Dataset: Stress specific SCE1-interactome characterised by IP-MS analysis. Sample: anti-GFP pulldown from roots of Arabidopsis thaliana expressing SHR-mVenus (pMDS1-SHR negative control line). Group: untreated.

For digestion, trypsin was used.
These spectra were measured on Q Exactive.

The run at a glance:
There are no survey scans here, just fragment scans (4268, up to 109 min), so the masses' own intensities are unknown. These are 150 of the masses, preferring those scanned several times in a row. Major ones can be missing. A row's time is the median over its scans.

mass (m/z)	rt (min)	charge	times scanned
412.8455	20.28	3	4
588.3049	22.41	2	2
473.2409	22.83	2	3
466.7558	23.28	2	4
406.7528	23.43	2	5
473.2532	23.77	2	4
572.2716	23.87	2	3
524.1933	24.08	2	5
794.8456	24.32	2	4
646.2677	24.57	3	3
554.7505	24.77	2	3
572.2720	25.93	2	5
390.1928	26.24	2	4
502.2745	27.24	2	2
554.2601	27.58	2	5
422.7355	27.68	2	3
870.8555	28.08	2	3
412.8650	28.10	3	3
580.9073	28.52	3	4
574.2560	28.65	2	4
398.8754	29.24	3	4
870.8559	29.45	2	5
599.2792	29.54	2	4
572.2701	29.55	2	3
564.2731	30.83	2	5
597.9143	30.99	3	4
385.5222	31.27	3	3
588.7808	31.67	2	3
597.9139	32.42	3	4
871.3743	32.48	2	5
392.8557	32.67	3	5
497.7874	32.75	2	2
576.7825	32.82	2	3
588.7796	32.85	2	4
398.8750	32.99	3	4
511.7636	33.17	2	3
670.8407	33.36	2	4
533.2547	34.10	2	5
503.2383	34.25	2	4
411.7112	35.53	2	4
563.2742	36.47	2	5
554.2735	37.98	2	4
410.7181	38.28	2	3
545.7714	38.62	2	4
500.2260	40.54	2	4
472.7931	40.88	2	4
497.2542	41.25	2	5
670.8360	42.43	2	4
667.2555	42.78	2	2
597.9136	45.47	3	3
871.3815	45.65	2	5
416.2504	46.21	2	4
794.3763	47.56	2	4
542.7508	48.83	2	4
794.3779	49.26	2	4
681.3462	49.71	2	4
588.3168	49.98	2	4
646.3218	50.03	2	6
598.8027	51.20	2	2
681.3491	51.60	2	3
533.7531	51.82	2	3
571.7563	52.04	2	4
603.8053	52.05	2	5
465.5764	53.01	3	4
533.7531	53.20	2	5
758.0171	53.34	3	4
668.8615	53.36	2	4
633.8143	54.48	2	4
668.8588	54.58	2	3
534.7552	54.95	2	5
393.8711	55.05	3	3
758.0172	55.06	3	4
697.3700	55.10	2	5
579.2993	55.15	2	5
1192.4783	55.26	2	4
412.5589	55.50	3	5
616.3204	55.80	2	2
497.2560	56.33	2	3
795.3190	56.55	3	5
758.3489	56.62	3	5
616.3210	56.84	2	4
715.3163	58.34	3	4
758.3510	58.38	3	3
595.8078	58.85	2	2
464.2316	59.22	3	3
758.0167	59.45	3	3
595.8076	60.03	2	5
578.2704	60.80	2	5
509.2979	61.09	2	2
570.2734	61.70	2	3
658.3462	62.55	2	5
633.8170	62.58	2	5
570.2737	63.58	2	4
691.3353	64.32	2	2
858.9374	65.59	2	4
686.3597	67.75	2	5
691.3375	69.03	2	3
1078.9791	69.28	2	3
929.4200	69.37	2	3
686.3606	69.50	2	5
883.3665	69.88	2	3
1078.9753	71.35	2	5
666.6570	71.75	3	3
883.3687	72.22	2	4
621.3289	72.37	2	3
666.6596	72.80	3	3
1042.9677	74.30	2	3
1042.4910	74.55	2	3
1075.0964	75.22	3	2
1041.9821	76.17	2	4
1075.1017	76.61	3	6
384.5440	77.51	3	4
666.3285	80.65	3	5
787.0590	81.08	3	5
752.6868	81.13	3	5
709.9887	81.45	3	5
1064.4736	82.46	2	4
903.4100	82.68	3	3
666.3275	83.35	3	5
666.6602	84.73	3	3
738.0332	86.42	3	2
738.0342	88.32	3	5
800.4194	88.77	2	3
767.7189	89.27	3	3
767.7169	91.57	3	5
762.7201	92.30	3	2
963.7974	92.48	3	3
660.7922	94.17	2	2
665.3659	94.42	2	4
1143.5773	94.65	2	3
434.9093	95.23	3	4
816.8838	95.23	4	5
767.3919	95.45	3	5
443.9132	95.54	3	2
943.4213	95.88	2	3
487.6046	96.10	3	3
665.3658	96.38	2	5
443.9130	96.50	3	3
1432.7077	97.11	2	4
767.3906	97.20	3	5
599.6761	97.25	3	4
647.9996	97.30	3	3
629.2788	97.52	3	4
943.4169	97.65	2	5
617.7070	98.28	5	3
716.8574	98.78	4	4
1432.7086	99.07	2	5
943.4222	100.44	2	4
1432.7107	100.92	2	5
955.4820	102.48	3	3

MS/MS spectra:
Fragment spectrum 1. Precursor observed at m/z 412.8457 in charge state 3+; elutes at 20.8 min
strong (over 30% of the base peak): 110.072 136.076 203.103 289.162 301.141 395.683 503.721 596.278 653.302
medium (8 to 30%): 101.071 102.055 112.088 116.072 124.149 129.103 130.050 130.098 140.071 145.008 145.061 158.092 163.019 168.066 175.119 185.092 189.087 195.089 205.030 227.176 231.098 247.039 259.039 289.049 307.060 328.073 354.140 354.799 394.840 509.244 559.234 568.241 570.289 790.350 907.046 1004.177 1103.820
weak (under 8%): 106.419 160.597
Best hit: TESEHGSGYGGR, 0.99
From: Uncharacterized protein (AXX17_At3g31880, A0A178VBF3)
Fragment assignments:
102.055  immonium E
110.072  immonium H
112.088  immonium R-NH3
136.076  immonium Y
145.061  int. GS
158.092  y1-NH3
175.119  y1
195.089  int. HG
203.103  a2
231.098  b2
289.162  y3
354.140  int. SEH
395.683  y8++
503.721  y10++
509.244  y5
559.234  y11-H2O++
568.241  y11++
596.278  y6
653.302  y7
790.350  y8

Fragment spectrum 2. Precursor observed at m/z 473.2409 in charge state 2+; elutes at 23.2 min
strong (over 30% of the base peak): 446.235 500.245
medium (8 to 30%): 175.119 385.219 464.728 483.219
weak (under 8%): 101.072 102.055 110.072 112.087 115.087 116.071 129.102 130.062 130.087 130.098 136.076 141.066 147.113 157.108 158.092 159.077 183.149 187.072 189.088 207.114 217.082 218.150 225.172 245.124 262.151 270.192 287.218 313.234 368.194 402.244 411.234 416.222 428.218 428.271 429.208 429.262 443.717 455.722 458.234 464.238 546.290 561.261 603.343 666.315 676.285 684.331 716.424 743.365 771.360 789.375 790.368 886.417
Best hit: RLDDPSSR, 0.99
From: Embryo-specific protein ATS3A (ATS3A, Q681K2)
Fragment assignments:
112.087  immonium R-NH3
157.108  y1-H2O
158.092  y1-NH3
175.119  y1
245.124  y2-NH3
262.151  y2
270.192  b2
368.194  b3-NH3
385.219  b3
428.218  y4-H2O
429.208  y4-NH3
446.235  y4
464.238  p-H2O++
464.728  p-NH3++
483.219  b4-NH3
500.245  b4
561.261  y5
666.315  b6-H2O
676.285  y6
684.331  b6
743.365  a7
771.360  b7
789.375  y7
790.368  y7 13C

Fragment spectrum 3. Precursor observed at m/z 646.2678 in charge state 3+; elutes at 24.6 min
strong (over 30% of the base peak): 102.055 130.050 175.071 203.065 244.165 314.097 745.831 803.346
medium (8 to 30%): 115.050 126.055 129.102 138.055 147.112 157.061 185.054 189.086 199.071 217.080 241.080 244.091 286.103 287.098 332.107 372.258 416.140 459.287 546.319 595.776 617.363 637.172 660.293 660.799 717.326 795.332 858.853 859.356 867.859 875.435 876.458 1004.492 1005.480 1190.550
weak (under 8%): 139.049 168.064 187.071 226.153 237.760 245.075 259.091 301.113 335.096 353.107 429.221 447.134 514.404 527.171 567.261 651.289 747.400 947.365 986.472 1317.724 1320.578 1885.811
Best hit: DSEDGNEGEEEEASSKPK, 0.99
From: Ankyrin-like protein (T18B16.120, O49673)
Fragment assignments:
102.055  immonium E
129.102  y1-H2O
147.112  y1
175.071  a2
185.054  b2-H2O
187.071  int. EG
189.086  int. SE-CO
199.071  int. SE-H2O
203.065  b2
217.080  int. SE
226.153  y2-H2O
241.080  int. EE-H2O
244.091  int. NE
244.165  y2
245.075  int. ED
259.091  int. EE
287.098  int. DGN
301.113  int. GNE
314.097  b3-H2O
332.107  b3
372.258  y3
416.140  int. EDGN
429.221  y8-H2O++
447.134  b4
459.287  y4
546.319  y5
567.261  y10++
595.776  y11++
617.363  y6
651.289  y12-H2O++
660.293  y12++
660.799  y12++ 13C
717.326  y13++
745.831  y14++
803.346  y15++
858.853  y16-H2O++
859.356  y16-NH3++
867.859  y16++
875.435  y8
986.472  y9-H2O
1004.492  y9
1005.480  y9 13C
1190.550  y11

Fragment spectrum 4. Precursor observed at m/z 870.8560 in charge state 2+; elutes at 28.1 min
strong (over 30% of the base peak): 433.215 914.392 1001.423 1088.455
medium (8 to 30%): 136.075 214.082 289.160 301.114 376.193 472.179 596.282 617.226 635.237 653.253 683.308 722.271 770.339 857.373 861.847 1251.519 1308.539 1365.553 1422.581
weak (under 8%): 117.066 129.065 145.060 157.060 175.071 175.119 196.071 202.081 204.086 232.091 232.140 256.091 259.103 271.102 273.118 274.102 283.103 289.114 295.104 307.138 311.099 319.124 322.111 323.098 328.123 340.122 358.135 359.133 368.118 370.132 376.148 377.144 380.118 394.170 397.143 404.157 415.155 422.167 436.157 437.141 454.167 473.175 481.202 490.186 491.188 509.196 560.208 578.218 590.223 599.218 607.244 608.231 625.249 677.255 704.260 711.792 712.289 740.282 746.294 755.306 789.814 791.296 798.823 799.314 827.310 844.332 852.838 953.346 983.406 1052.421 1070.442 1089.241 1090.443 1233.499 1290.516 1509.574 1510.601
Best hit: GSSSGGGYSSGSSSYGSGGR, 0.99
From: Keratin, type II cytoskeletal 2 epidermal (KRT2, P35908, Homo sapiens) (or a close relative), a common contaminant
Fragment assignments:
117.066  a2
136.075  immonium Y
145.060  b2
157.060  int. SS-H2O
175.071  int. SS
175.119  y1
202.081  int. SGG
214.082  b3-H2O
232.091  b3
232.140  y2
259.103  int. SGGG
289.114  int. SSGG
289.160  y3
301.114  b4-H2O
319.124  b4
358.135  b5-H2O
359.133  b5-H2O 13C
376.148  b5
376.193  y4
415.155  b6-H2O
433.215  y5
472.179  b7-H2O
473.175  b7-H2O 13C
490.186  b7
596.282  y6
625.249  a8
635.237  b8-H2O
653.253  b8
683.308  y7
711.792  y16++
712.289  a9
722.271  b9-H2O
740.282  b9
746.294  y17-H2O++
755.306  y17++
770.339  y8
789.814  y18-H2O++
798.823  y18++
799.314  a10
827.310  b10
857.373  y9
861.847  p-H2O++
914.392  y10
953.346  b12-H2O
983.406  y11-H2O
1001.423  y11
1070.442  y12-H2O
1088.455  y12
1233.499  y13-H2O
1251.519  y13
1422.581  y16
1509.574  b18
1510.601  b18 13C

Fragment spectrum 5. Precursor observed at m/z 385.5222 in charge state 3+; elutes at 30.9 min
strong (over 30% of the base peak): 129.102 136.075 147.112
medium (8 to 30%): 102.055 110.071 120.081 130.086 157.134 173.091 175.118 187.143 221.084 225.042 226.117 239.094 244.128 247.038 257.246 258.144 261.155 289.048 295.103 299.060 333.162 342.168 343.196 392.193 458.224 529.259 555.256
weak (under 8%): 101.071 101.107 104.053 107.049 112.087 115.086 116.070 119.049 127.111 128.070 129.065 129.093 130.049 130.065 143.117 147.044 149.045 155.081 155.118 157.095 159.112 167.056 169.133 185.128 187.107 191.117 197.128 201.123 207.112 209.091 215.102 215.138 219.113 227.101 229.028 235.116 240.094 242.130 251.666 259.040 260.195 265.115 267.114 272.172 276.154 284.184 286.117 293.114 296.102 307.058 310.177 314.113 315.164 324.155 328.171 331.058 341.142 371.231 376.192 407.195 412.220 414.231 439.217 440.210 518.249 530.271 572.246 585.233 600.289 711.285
Best hit: KDVDAAYMNK, 0.98
From: Keratin, type II cytoskeletal 6A (KRT6A, P02538, Homo sapiens) (or a close relative), a common contaminant
Fragment assignments:
101.107  a1
104.053  immonium M
129.102  y1-H2O
130.086  y1-NH3
136.075  immonium Y
147.112  y1
226.117  b2-H2O
227.101  b2-NH3
244.128  b2
261.155  y2
343.196  b3
392.193  y3
440.210  b4-H2O
458.224  b4
529.259  b5
530.271  b5 13C
555.256  y4

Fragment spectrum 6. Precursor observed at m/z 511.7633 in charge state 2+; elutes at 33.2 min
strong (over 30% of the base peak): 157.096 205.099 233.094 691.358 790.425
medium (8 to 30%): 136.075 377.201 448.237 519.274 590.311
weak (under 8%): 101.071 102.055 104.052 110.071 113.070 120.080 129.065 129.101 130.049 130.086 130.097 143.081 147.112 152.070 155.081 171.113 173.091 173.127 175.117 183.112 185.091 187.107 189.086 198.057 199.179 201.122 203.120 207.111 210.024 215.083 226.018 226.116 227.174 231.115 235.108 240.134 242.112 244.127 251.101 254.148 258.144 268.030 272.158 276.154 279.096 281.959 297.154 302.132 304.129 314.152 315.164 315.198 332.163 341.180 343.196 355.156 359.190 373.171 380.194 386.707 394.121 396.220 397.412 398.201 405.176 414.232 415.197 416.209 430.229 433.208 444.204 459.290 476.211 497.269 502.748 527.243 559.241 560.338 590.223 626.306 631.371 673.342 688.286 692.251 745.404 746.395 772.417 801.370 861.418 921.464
Best hit: TMVTAAATEK, 0.99
From: Protein SHORT-ROOT (SHR, Q9SZF7)
Fragment assignments:
102.055  immonium E
104.052  immonium M
129.101  y1-H2O
130.086  y1-NH3
143.081  int. AA
147.112  y1
155.081  int. TA-H2O
173.091  int. TA
173.127  int. VT-CO
183.112  int. VT-H2O
201.122  int. VT
203.120  int. MV-CO
205.099  a2
215.083  b2-H2O
226.116  int. TAA-H2O
231.115  int. MV
233.094  b2
244.127  int. TAA
254.148  int. VTA-H2O
258.144  y2-H2O
272.158  int. VTA
276.154  y2
302.132  int. ATE
314.152  b3-H2O
315.164  int. TAAA
332.163  b3
343.196  int. VTAA
359.190  y3-H2O
373.171  int. AATE
377.201  y3
386.707  y8-H2O++
415.197  b4-H2O
430.229  y4-H2O
433.208  b4
448.237  y4
519.274  y5
590.311  y6
673.342  y7-H2O
691.358  y7
772.417  y8-H2O
790.425  y8
921.464  y9

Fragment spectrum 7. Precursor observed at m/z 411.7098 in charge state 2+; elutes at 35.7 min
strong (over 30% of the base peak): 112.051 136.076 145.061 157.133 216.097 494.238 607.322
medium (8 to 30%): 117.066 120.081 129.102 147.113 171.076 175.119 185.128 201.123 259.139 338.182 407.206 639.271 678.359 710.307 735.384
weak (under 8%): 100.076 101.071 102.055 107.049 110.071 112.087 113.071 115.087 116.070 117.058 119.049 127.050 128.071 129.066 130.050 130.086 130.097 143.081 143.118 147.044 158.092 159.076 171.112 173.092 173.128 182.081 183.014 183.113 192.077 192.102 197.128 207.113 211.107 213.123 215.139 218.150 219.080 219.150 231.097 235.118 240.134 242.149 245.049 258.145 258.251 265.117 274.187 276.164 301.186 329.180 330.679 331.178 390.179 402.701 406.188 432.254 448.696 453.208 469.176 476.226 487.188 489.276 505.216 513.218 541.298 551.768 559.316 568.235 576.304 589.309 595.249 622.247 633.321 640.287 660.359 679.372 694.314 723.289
Best hit: SGALSMTR, 0.99
From: Lectin-like protein At3g16530 (At3g16530, Q9LK72) (or a close relative)
Fragment assignments:
101.071  int. GA-CO
112.087  immonium R-NH3
117.066  a2
127.050  b2-H2O
129.066  int. GA
145.061  b2
157.133  int. AL-CO
158.092  y1-NH3
173.128  int. LS-CO
175.119  y1
183.113  int. LS-H2O
185.128  int. AL
201.123  int. LS
216.097  b3
219.080  int. SM
242.149  int. GAL
259.139  y2-NH3
276.164  y2
301.186  a4
329.180  b4
330.679  y6-H2O++
390.179  y3-NH3
402.701  p-H2O++
407.206  y3
476.226  y4-H2O
494.238  y4
589.309  y5-H2O
607.322  y5
678.359  y6
679.372  y6 13C
735.384  y7

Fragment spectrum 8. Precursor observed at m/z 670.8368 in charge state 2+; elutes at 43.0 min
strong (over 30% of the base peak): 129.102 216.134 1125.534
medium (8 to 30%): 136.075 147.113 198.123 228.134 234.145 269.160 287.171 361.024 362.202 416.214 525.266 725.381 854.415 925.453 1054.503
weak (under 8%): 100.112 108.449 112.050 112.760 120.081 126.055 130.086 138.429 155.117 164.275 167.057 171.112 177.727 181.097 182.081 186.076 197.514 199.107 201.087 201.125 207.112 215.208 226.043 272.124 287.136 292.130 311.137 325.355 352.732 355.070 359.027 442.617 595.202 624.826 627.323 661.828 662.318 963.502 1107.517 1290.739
Best hit: SKAEAESLYQSK, 0.99
From: Keratin, type II cytoskeletal 1 (KRT1, P04264, Homo sapiens) (or a close relative), a common contaminant
Fragment assignments:
129.102  y1-H2O
130.086  y1-NH3
136.075  immonium Y
147.113  y1
198.123  b2-H2O
199.107  b2-NH3
201.087  int. AE
201.125  int. SL
216.134  b2
234.145  y2
269.160  b3-H2O
272.124  int. AEA
287.171  b3
292.130  int. YQ
362.202  y3
416.214  b4
525.266  y4
627.323  y11++
661.828  p-H2O++
662.318  p-NH3++
725.381  y6
925.453  y8
1054.503  y9
1125.534  y10

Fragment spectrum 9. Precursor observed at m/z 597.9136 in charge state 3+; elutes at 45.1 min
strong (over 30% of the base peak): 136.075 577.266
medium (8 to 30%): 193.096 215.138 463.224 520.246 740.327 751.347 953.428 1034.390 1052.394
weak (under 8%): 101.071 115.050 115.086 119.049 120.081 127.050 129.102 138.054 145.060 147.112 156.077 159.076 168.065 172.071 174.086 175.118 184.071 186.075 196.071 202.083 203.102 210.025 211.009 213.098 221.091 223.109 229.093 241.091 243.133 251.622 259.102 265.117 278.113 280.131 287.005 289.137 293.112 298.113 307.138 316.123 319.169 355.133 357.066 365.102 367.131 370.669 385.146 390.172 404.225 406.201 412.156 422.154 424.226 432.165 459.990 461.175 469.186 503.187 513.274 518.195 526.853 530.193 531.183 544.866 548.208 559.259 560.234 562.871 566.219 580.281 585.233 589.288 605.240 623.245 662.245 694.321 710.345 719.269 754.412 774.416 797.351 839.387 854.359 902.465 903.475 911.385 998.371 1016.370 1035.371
Best hit: GGSGGSYGGGGSGGGYGGGSGSR, 0.99
From: Keratin, type I cytoskeletal 9 (KRT9, P35527, Homo sapiens) (or a close relative), a common contaminant
Fragment assignments:
115.050  b2
127.050  int. GS-H2O
136.075  immonium Y
145.060  int. GS
172.071  int. GGG
174.086  a3
175.118  y1
184.071  b3-H2O
193.096  int. YG-CO
202.083  b3
221.091  int. YG
223.109  y5-H2O++
229.093  int. GGGG
241.091  b4-H2O
251.622  y6-H2O++
259.102  b4
278.113  int. YGG
280.131  y7-H2O++
289.137  y7++
298.113  b5-H2O
316.123  b5
319.169  y3
370.669  y8++
385.146  b6-H2O
390.172  y9-H2O++
406.201  y4
463.224  y5
520.246  y6
548.208  b7-H2O
559.259  y7-H2O
560.234  y7-NH3
566.219  b7
577.266  y7
605.240  b8-H2O
623.245  b8
662.245  b9-H2O
719.269  b10-H2O
740.327  y8
797.351  y9
854.359  y10
911.385  y11
1034.390  b15-H2O
1052.394  b15

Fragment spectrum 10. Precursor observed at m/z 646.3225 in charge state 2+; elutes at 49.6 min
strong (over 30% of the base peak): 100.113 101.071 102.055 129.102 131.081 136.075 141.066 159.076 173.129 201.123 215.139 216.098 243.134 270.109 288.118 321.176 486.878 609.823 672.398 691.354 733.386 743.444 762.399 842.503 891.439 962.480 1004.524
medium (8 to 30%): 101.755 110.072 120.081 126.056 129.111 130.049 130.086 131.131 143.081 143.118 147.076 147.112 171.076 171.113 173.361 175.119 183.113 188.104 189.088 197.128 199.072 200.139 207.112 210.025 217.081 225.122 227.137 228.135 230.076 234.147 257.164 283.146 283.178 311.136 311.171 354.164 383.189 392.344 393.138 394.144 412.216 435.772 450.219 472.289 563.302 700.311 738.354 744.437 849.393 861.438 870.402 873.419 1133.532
Best hit: ASELEAQLESSK, 0.99
From: COP1-interactive protein 1 (CIP1, F4JZY1)
Fragment assignments:
101.071  immonium Q
102.055  immonium E
129.102  y1-H2O
130.086  y1-NH3
131.081  a2
141.066  b2-H2O
147.112  y1
159.076  b2
234.147  y2
270.109  b3-H2O
288.118  b3
321.176  y3
383.189  b4-H2O
450.219  y4
563.302  y5
691.354  y6
762.399  y7
891.439  y8
1004.524  y9

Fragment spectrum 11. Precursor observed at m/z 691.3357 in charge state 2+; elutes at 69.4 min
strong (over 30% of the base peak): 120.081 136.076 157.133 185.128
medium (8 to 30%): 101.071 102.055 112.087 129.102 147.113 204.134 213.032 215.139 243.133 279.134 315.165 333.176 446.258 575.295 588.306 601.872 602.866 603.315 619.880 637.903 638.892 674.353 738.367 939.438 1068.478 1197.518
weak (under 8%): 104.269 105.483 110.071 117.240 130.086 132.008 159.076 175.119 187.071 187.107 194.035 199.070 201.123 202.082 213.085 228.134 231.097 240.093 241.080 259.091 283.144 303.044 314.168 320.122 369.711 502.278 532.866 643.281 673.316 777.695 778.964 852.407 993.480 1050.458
Best hit: ALEESNYELEGK, 0.99
From: Keratin, type I cytoskeletal 10 (KRT10, P13645, Homo sapiens) (or a close relative), a common contaminant
Fragment assignments:
102.055  immonium E
129.102  y1-H2O
130.086  y1-NH3
136.076  immonium Y
147.113  y1
157.133  a2
159.076  int. EG-CO
185.128  b2
187.071  int. EG
187.107  y2-NH3
202.082  int. SN
204.134  y2
215.139  int. LE-CO
231.097  int. EE-CO
241.080  int. EE-H2O
243.133  int. LE
259.091  int. EE
314.168  b3
315.165  y3-H2O
333.176  y3
446.258  y4
575.295  y5
738.367  y6
852.407  y7
939.438  y8
1050.458  y9-H2O
1068.478  y9
1197.518  y10

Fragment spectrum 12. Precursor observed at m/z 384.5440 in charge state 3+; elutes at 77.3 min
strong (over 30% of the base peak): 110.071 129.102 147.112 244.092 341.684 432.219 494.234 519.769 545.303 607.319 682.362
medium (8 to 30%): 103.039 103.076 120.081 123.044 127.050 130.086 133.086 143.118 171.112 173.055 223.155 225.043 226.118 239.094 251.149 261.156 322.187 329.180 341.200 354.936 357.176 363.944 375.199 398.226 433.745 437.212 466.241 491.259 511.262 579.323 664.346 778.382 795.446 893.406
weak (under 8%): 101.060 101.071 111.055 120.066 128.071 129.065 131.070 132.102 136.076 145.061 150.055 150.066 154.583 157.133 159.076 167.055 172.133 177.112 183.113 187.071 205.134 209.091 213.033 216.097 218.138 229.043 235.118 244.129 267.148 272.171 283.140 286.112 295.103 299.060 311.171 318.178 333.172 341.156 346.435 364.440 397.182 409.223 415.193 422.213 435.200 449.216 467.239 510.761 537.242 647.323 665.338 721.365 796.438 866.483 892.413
Best hit: IGDALHIGGGNK, 0.99
From: Dehydrin HIRD11 (HIRD11, Q9SLJ2)
Fragment assignments:
110.071  immonium H
129.102  y1-H2O
130.086  y1-NH3
143.118  a2
145.061  int. GD-CO
147.112  y1
159.076  int. DA-CO
171.112  b2
173.055  int. GD
187.071  int. DA
223.155  int. LH-CO
244.092  int. GDA
244.129  y2-NH3
251.149  int. LH
261.156  y2
286.112  int. GGGN
318.178  y3
322.187  int. ALH
329.180  a4
333.172  y7-NH3++
341.684  y7++
357.176  b4
375.199  y4
398.226  y8++
415.193  y5-NH3
432.219  y5
433.745  y9++
437.212  int. DALH
491.259  y10++
510.761  y11-H2O++
519.769  y11++
545.303  y6
579.323  a6
607.319  b6
665.338  y7-NH3
682.362  y7
795.446  y8
796.438  y8 13C
866.483  y9

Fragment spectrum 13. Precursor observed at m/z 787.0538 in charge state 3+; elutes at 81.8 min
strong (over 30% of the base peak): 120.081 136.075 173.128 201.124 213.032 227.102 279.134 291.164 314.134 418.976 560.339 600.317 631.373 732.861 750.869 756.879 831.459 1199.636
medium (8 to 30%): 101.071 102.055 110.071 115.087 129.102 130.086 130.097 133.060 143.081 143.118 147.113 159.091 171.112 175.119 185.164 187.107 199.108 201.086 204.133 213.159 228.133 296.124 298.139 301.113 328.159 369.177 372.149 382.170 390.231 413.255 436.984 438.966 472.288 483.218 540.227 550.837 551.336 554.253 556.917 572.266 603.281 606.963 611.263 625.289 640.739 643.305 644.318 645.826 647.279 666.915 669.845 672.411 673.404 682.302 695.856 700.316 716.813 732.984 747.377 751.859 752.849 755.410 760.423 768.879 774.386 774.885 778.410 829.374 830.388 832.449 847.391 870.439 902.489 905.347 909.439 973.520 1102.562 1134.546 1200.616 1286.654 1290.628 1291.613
Best hit: SIDGGAAAGFPESPEAAAEAGLVSGK, 0.99
From: Phospholipase D alpha 1 (PLDALPHA1, Q38882)
Fragment assignments:
102.055  immonium E
120.081  immonium F
129.102  y1-H2O
130.086  y1-NH3
147.113  y1
173.128  a2
187.107  y2-NH3
201.124  b2
204.133  y2
291.164  y3
296.124  int. PES-H2O
298.139  b3-H2O
301.113  int. DGGA
314.134  int. PES
369.177  int. PEAA
390.231  y4
483.218  b6-H2O
540.227  int. PESPE
554.253  b7-H2O
560.339  y6
572.266  b7
600.317  y13++
611.263  int. PESPEA
625.289  b8-H2O
631.373  y7
643.305  b8
682.302  b9-H2O
700.316  b9
756.879  y16++
760.423  y8
829.374  b10-H2O
830.388  b10-H2O 13C
831.459  y9
832.449  y9 13C
847.391  b10
902.489  y10
973.520  y11
1102.562  y12
1199.636  y13
1286.654  y14

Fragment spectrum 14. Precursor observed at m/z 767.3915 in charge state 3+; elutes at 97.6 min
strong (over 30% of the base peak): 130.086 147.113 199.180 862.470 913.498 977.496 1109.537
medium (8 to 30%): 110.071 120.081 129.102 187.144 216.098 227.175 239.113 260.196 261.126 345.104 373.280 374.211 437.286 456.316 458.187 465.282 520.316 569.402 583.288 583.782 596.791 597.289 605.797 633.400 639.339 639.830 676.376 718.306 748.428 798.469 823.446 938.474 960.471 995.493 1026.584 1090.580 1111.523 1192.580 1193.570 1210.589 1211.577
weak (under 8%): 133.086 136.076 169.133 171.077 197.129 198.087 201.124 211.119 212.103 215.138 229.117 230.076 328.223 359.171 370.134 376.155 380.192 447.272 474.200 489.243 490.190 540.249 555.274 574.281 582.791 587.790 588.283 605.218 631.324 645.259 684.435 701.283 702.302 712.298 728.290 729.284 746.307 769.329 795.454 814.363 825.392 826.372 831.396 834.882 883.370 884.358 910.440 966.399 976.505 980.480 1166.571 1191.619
Best hit: IITHPNFN[Deamidated]GNTLDNDIM[Oxidation]LIK, 0.99
From: Trypsin (P00761, Sus scrofa), a common contaminant
Fragment assignments:
110.071  immonium H
120.081  immonium F
129.102  y1-H2O
130.086  y1-NH3
147.113  y1
187.144  y3++
197.129  int. IT-H2O
198.087  int. NT-H2O
199.180  a2
201.124  int. LD-CO
211.119  int. TH-CO
212.103  int. PN
215.138  int. IT
216.098  int. NT
227.175  b2
229.117  int. LD
230.076  int. DN
239.113  int. TH
260.196  y2
261.126  int. IM[Oxidation]
328.223  b3
345.104  int. DND
359.171  int. PNF
373.280  y3
374.211  int. IM[Oxidation]L
376.155  int. DIM[Oxidation]
437.286  a4
447.272  b4-H2O
456.316  y4-CH4SO
458.187  int. LDND
465.282  b4
474.200  int. PNFN[Deamidated]
489.243  int. DIM[Oxidation]L
490.190  int. NDIM[Oxidation]
520.316  y4
555.274  b10++
569.402  y5-CH4SO
596.791  b11-H2O++
597.289  b11-H2O++ 13C
605.797  b11++
633.400  y5
645.259  int. PNFN[Deamidated]GN
676.376  b6
684.435  y6-CH4SO
748.428  y6
795.454  a7
798.469  y7-CH4SO
823.446  b7
862.470  y7
913.498  y8-CH4SO
938.474  b8
960.471  y8-NH3
977.496  y8
995.493  b9
1026.584  y9-CH4SO
1090.580  y9
1109.537  b10
1191.619  y10
1192.580  b11-H2O
1193.570  b11-H2O 13C
1210.589  b11
1211.577  b11 13C

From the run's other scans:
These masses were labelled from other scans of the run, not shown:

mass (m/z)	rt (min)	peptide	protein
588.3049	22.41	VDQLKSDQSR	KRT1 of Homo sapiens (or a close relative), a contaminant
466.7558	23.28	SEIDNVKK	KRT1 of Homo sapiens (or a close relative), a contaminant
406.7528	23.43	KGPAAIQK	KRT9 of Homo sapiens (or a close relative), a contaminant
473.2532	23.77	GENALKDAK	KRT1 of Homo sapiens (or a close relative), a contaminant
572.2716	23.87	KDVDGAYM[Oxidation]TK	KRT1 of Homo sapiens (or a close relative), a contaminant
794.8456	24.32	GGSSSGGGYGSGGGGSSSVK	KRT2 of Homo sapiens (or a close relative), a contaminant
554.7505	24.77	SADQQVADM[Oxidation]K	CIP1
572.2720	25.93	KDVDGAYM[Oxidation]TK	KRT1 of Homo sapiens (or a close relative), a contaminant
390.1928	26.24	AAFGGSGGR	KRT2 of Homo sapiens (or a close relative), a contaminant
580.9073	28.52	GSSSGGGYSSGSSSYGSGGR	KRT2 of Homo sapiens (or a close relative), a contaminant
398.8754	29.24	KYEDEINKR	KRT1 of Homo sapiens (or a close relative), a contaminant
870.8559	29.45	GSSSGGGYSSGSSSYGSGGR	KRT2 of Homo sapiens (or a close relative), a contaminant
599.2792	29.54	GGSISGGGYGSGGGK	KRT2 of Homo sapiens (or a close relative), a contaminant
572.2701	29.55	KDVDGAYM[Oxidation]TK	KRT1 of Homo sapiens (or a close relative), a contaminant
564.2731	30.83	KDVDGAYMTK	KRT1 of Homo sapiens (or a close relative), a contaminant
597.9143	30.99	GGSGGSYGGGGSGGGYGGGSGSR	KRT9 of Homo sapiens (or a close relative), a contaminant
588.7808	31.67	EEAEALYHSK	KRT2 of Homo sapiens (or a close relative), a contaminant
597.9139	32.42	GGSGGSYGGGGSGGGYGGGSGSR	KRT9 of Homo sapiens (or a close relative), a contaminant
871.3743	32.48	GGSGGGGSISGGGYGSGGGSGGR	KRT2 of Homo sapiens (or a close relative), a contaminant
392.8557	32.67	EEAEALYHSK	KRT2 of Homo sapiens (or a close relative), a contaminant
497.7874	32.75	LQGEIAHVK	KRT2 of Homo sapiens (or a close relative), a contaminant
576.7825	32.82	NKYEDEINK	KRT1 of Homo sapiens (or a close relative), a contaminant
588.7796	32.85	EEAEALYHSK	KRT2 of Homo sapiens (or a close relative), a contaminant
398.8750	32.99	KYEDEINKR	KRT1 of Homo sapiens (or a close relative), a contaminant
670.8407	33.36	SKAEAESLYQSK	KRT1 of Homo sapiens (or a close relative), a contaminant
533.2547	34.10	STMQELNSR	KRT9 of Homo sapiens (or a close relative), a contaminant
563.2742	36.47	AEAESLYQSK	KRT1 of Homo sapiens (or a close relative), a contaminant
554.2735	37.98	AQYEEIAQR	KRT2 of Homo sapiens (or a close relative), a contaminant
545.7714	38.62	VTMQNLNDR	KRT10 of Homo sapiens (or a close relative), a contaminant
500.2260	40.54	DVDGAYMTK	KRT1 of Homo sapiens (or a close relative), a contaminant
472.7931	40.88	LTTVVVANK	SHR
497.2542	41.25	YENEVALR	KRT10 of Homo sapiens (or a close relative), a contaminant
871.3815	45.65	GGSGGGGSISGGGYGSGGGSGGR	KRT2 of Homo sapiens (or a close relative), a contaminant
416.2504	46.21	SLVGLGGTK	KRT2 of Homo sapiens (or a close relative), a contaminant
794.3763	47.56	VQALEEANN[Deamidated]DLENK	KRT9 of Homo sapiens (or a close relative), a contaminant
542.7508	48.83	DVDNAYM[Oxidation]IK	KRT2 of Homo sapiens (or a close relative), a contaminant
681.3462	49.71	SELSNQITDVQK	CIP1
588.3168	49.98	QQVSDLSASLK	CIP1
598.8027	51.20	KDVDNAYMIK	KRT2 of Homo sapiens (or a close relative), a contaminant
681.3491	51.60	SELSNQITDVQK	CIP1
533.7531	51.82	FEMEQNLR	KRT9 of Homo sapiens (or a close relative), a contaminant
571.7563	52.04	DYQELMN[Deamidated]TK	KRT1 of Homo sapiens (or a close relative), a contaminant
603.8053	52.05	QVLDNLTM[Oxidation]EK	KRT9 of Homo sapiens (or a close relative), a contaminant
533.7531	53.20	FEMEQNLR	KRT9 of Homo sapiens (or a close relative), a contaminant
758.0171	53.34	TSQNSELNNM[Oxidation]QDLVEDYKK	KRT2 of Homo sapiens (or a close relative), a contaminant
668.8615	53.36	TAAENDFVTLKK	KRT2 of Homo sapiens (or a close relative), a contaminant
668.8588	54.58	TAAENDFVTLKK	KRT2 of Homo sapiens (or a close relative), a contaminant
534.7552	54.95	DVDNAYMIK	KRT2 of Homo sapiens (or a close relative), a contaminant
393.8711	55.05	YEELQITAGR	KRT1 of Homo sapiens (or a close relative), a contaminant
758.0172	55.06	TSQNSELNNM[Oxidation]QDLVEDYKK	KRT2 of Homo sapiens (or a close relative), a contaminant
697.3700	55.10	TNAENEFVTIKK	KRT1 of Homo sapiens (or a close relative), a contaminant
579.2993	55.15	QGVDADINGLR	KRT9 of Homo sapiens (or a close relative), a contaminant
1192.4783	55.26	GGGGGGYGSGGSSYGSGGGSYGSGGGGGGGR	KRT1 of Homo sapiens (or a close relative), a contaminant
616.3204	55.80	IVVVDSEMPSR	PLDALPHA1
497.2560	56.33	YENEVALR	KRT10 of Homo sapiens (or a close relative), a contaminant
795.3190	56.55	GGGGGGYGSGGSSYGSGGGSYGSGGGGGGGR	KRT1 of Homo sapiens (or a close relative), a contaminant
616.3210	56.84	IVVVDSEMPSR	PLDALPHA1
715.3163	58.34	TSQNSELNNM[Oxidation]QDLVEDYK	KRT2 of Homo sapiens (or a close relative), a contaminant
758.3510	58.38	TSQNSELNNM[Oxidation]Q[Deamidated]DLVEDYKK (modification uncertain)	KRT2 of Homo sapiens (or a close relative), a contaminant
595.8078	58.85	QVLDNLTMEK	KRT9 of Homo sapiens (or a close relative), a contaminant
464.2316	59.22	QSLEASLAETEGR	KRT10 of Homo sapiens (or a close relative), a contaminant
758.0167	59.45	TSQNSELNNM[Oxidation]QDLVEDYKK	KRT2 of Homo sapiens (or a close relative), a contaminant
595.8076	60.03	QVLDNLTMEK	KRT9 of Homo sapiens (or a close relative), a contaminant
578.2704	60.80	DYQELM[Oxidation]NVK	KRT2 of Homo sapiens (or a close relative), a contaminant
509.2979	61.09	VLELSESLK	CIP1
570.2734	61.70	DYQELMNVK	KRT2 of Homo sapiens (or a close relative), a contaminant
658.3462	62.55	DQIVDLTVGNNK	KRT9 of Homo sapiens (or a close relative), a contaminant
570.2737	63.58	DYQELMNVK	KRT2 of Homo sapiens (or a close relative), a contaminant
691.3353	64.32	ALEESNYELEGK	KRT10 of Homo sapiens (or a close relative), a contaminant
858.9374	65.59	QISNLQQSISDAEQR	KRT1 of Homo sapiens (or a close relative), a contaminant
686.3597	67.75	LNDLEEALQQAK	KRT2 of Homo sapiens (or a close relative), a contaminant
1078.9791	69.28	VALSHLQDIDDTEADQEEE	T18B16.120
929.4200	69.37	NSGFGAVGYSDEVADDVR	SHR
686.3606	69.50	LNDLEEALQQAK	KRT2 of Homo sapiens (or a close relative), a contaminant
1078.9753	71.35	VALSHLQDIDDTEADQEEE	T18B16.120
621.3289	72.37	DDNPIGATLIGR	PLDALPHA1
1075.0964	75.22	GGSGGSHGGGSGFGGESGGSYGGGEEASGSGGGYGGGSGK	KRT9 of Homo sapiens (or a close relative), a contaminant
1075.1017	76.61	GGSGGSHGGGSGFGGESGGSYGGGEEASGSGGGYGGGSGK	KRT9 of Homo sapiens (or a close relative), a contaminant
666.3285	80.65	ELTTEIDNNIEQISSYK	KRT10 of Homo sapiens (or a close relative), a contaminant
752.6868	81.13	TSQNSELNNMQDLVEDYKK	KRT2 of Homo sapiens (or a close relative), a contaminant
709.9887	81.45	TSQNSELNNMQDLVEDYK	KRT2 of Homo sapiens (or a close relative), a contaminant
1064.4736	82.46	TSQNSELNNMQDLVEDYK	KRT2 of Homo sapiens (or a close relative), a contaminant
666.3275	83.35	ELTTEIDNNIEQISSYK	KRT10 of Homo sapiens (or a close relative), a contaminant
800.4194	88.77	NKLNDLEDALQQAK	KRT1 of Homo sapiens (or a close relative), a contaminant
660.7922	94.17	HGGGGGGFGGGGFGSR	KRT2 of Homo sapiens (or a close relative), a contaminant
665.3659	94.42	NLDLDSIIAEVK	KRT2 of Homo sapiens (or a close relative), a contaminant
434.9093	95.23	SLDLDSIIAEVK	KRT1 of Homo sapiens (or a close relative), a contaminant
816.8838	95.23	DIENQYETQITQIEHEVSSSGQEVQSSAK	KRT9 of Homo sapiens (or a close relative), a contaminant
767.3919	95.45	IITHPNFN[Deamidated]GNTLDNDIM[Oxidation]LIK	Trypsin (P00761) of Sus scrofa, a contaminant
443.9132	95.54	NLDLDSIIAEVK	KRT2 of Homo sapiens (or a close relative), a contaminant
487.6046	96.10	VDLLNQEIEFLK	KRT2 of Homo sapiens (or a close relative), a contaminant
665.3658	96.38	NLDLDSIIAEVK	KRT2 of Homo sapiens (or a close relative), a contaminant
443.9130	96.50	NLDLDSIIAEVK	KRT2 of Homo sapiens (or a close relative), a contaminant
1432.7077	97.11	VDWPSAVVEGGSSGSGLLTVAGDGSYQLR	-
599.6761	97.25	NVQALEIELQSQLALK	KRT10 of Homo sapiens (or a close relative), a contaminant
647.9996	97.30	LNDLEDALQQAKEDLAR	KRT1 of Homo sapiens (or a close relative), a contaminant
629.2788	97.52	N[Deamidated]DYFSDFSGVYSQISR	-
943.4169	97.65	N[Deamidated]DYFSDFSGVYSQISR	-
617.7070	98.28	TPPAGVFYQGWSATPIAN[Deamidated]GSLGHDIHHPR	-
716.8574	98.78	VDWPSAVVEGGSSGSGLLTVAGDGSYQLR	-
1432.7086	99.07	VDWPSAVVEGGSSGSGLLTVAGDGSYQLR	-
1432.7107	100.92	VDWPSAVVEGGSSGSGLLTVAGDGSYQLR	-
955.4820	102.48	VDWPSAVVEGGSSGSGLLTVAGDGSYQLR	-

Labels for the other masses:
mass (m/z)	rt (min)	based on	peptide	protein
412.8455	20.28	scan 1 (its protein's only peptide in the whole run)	TESEHGSGYGGR	Uncharacterized protein (A0A178VBF3) (rests on one peptide)
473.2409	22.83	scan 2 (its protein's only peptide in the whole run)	RLDDPSSR	ATS3A (rests on one peptide)
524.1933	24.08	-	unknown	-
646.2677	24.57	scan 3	DSEDGNEGEEEEASSKPK	T18B16.120
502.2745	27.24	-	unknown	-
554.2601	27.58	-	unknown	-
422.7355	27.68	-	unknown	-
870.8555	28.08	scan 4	GSSSGGGYSSGSSSYGSGGR	KRT2 of Homo sapiens (or a close relative), a contaminant
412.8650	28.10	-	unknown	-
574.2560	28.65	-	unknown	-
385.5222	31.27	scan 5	KDVDAAYMNK	KRT6A of Homo sapiens (or a close relative), a contaminant
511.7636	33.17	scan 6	TMVTAAATEK	SHR
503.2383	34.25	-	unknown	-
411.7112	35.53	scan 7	SGALSMTR	At3g16530 (or a close relative)
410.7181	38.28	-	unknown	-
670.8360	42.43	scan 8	SKAEAESLYQSK	KRT1 of Homo sapiens (or a close relative), a contaminant
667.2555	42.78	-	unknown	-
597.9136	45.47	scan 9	GGSGGSYGGGGSGGGYGGGSGSR	KRT9 of Homo sapiens (or a close relative), a contaminant
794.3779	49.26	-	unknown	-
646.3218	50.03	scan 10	ASELEAQLESSK	CIP1
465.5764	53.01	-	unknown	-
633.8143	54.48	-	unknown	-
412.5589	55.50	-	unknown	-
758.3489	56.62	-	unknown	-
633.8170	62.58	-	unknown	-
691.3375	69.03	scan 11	ALEESNYELEGK	KRT10 of Homo sapiens (or a close relative), a contaminant
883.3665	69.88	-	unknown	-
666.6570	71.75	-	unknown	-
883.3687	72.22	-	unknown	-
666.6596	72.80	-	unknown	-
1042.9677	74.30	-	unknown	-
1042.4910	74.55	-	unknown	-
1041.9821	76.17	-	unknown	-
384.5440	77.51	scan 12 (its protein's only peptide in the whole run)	IGDALHIGGGNK	HIRD11 (rests on one peptide)
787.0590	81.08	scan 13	SIDGGAAAGFPESPEAAAEAGLVSGK	PLDALPHA1
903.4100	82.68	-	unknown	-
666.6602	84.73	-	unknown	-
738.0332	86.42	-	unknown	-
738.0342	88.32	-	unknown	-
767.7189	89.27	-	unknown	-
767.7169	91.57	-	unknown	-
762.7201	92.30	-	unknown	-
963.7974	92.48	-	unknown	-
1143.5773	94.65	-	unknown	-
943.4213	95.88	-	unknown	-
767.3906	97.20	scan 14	IITHPNFN[Deamidated]GNTLDNDIM[Oxidation]LIK	Trypsin (P00761) of Sus scrofa, a contaminant
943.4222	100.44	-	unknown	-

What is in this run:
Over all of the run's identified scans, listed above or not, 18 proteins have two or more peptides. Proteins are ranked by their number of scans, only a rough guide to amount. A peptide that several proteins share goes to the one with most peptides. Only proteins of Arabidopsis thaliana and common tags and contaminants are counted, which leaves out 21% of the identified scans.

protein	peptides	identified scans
Keratin, type II cytoskeletal 1 (KRT1, P04264, Homo sapiens), a common contaminant	43	1029
Keratin, type I cytoskeletal 10 (KRT10, P13645, Homo sapiens), a common contaminant	22	540
Keratin, type I cytoskeletal 9 (KRT9, P35527, Homo sapiens), a common contaminant	25	425
Keratin, type II cytoskeletal 2 epidermal (KRT2, P35908, Homo sapiens), a common contaminant	32	399
Trypsin (P00761, Sus scrofa), a common contaminant	5	371
Green fluorescent protein (GFP, P42212, Aequorea victoria)	7	92
COP1-interactive protein 1 (CIP1, F4JZY1)	13	35
Phospholipase D alpha 1 (PLDALPHA1, Q38882)	6	22
Protein SHORT-ROOT (SHR, Q9SZF7)	6	19
Ankyrin-like protein (T18B16.120, O49673)	2	14
Lectin-like protein At3g16530 (At3g16530, Q9LK72)	3	10
H/ACA ribonucleoprotein complex subunit 4 (CBF5, Q9LD90)	6	7
Heat shock 70 kDa protein BIP1 (BIP1, Q9LKR3) (or a close relative)	3	4
Keratin, type II cytoskeletal 6A (KRT6A, P02538, Homo sapiens), a common contaminant	2	4
Actin-7 (ACT7, P53492) (or a close relative)	2	3
SH3 domain-containing protein 1 (SH3P1, Q9C865)	2	3
Peptidyl-prolyl cis-trans isomerase CYP95 (CYP95, Q8RWY7)	2	2
hypothetical protein (AT9943_LOCUS4222, A0A7G2E342)	2	2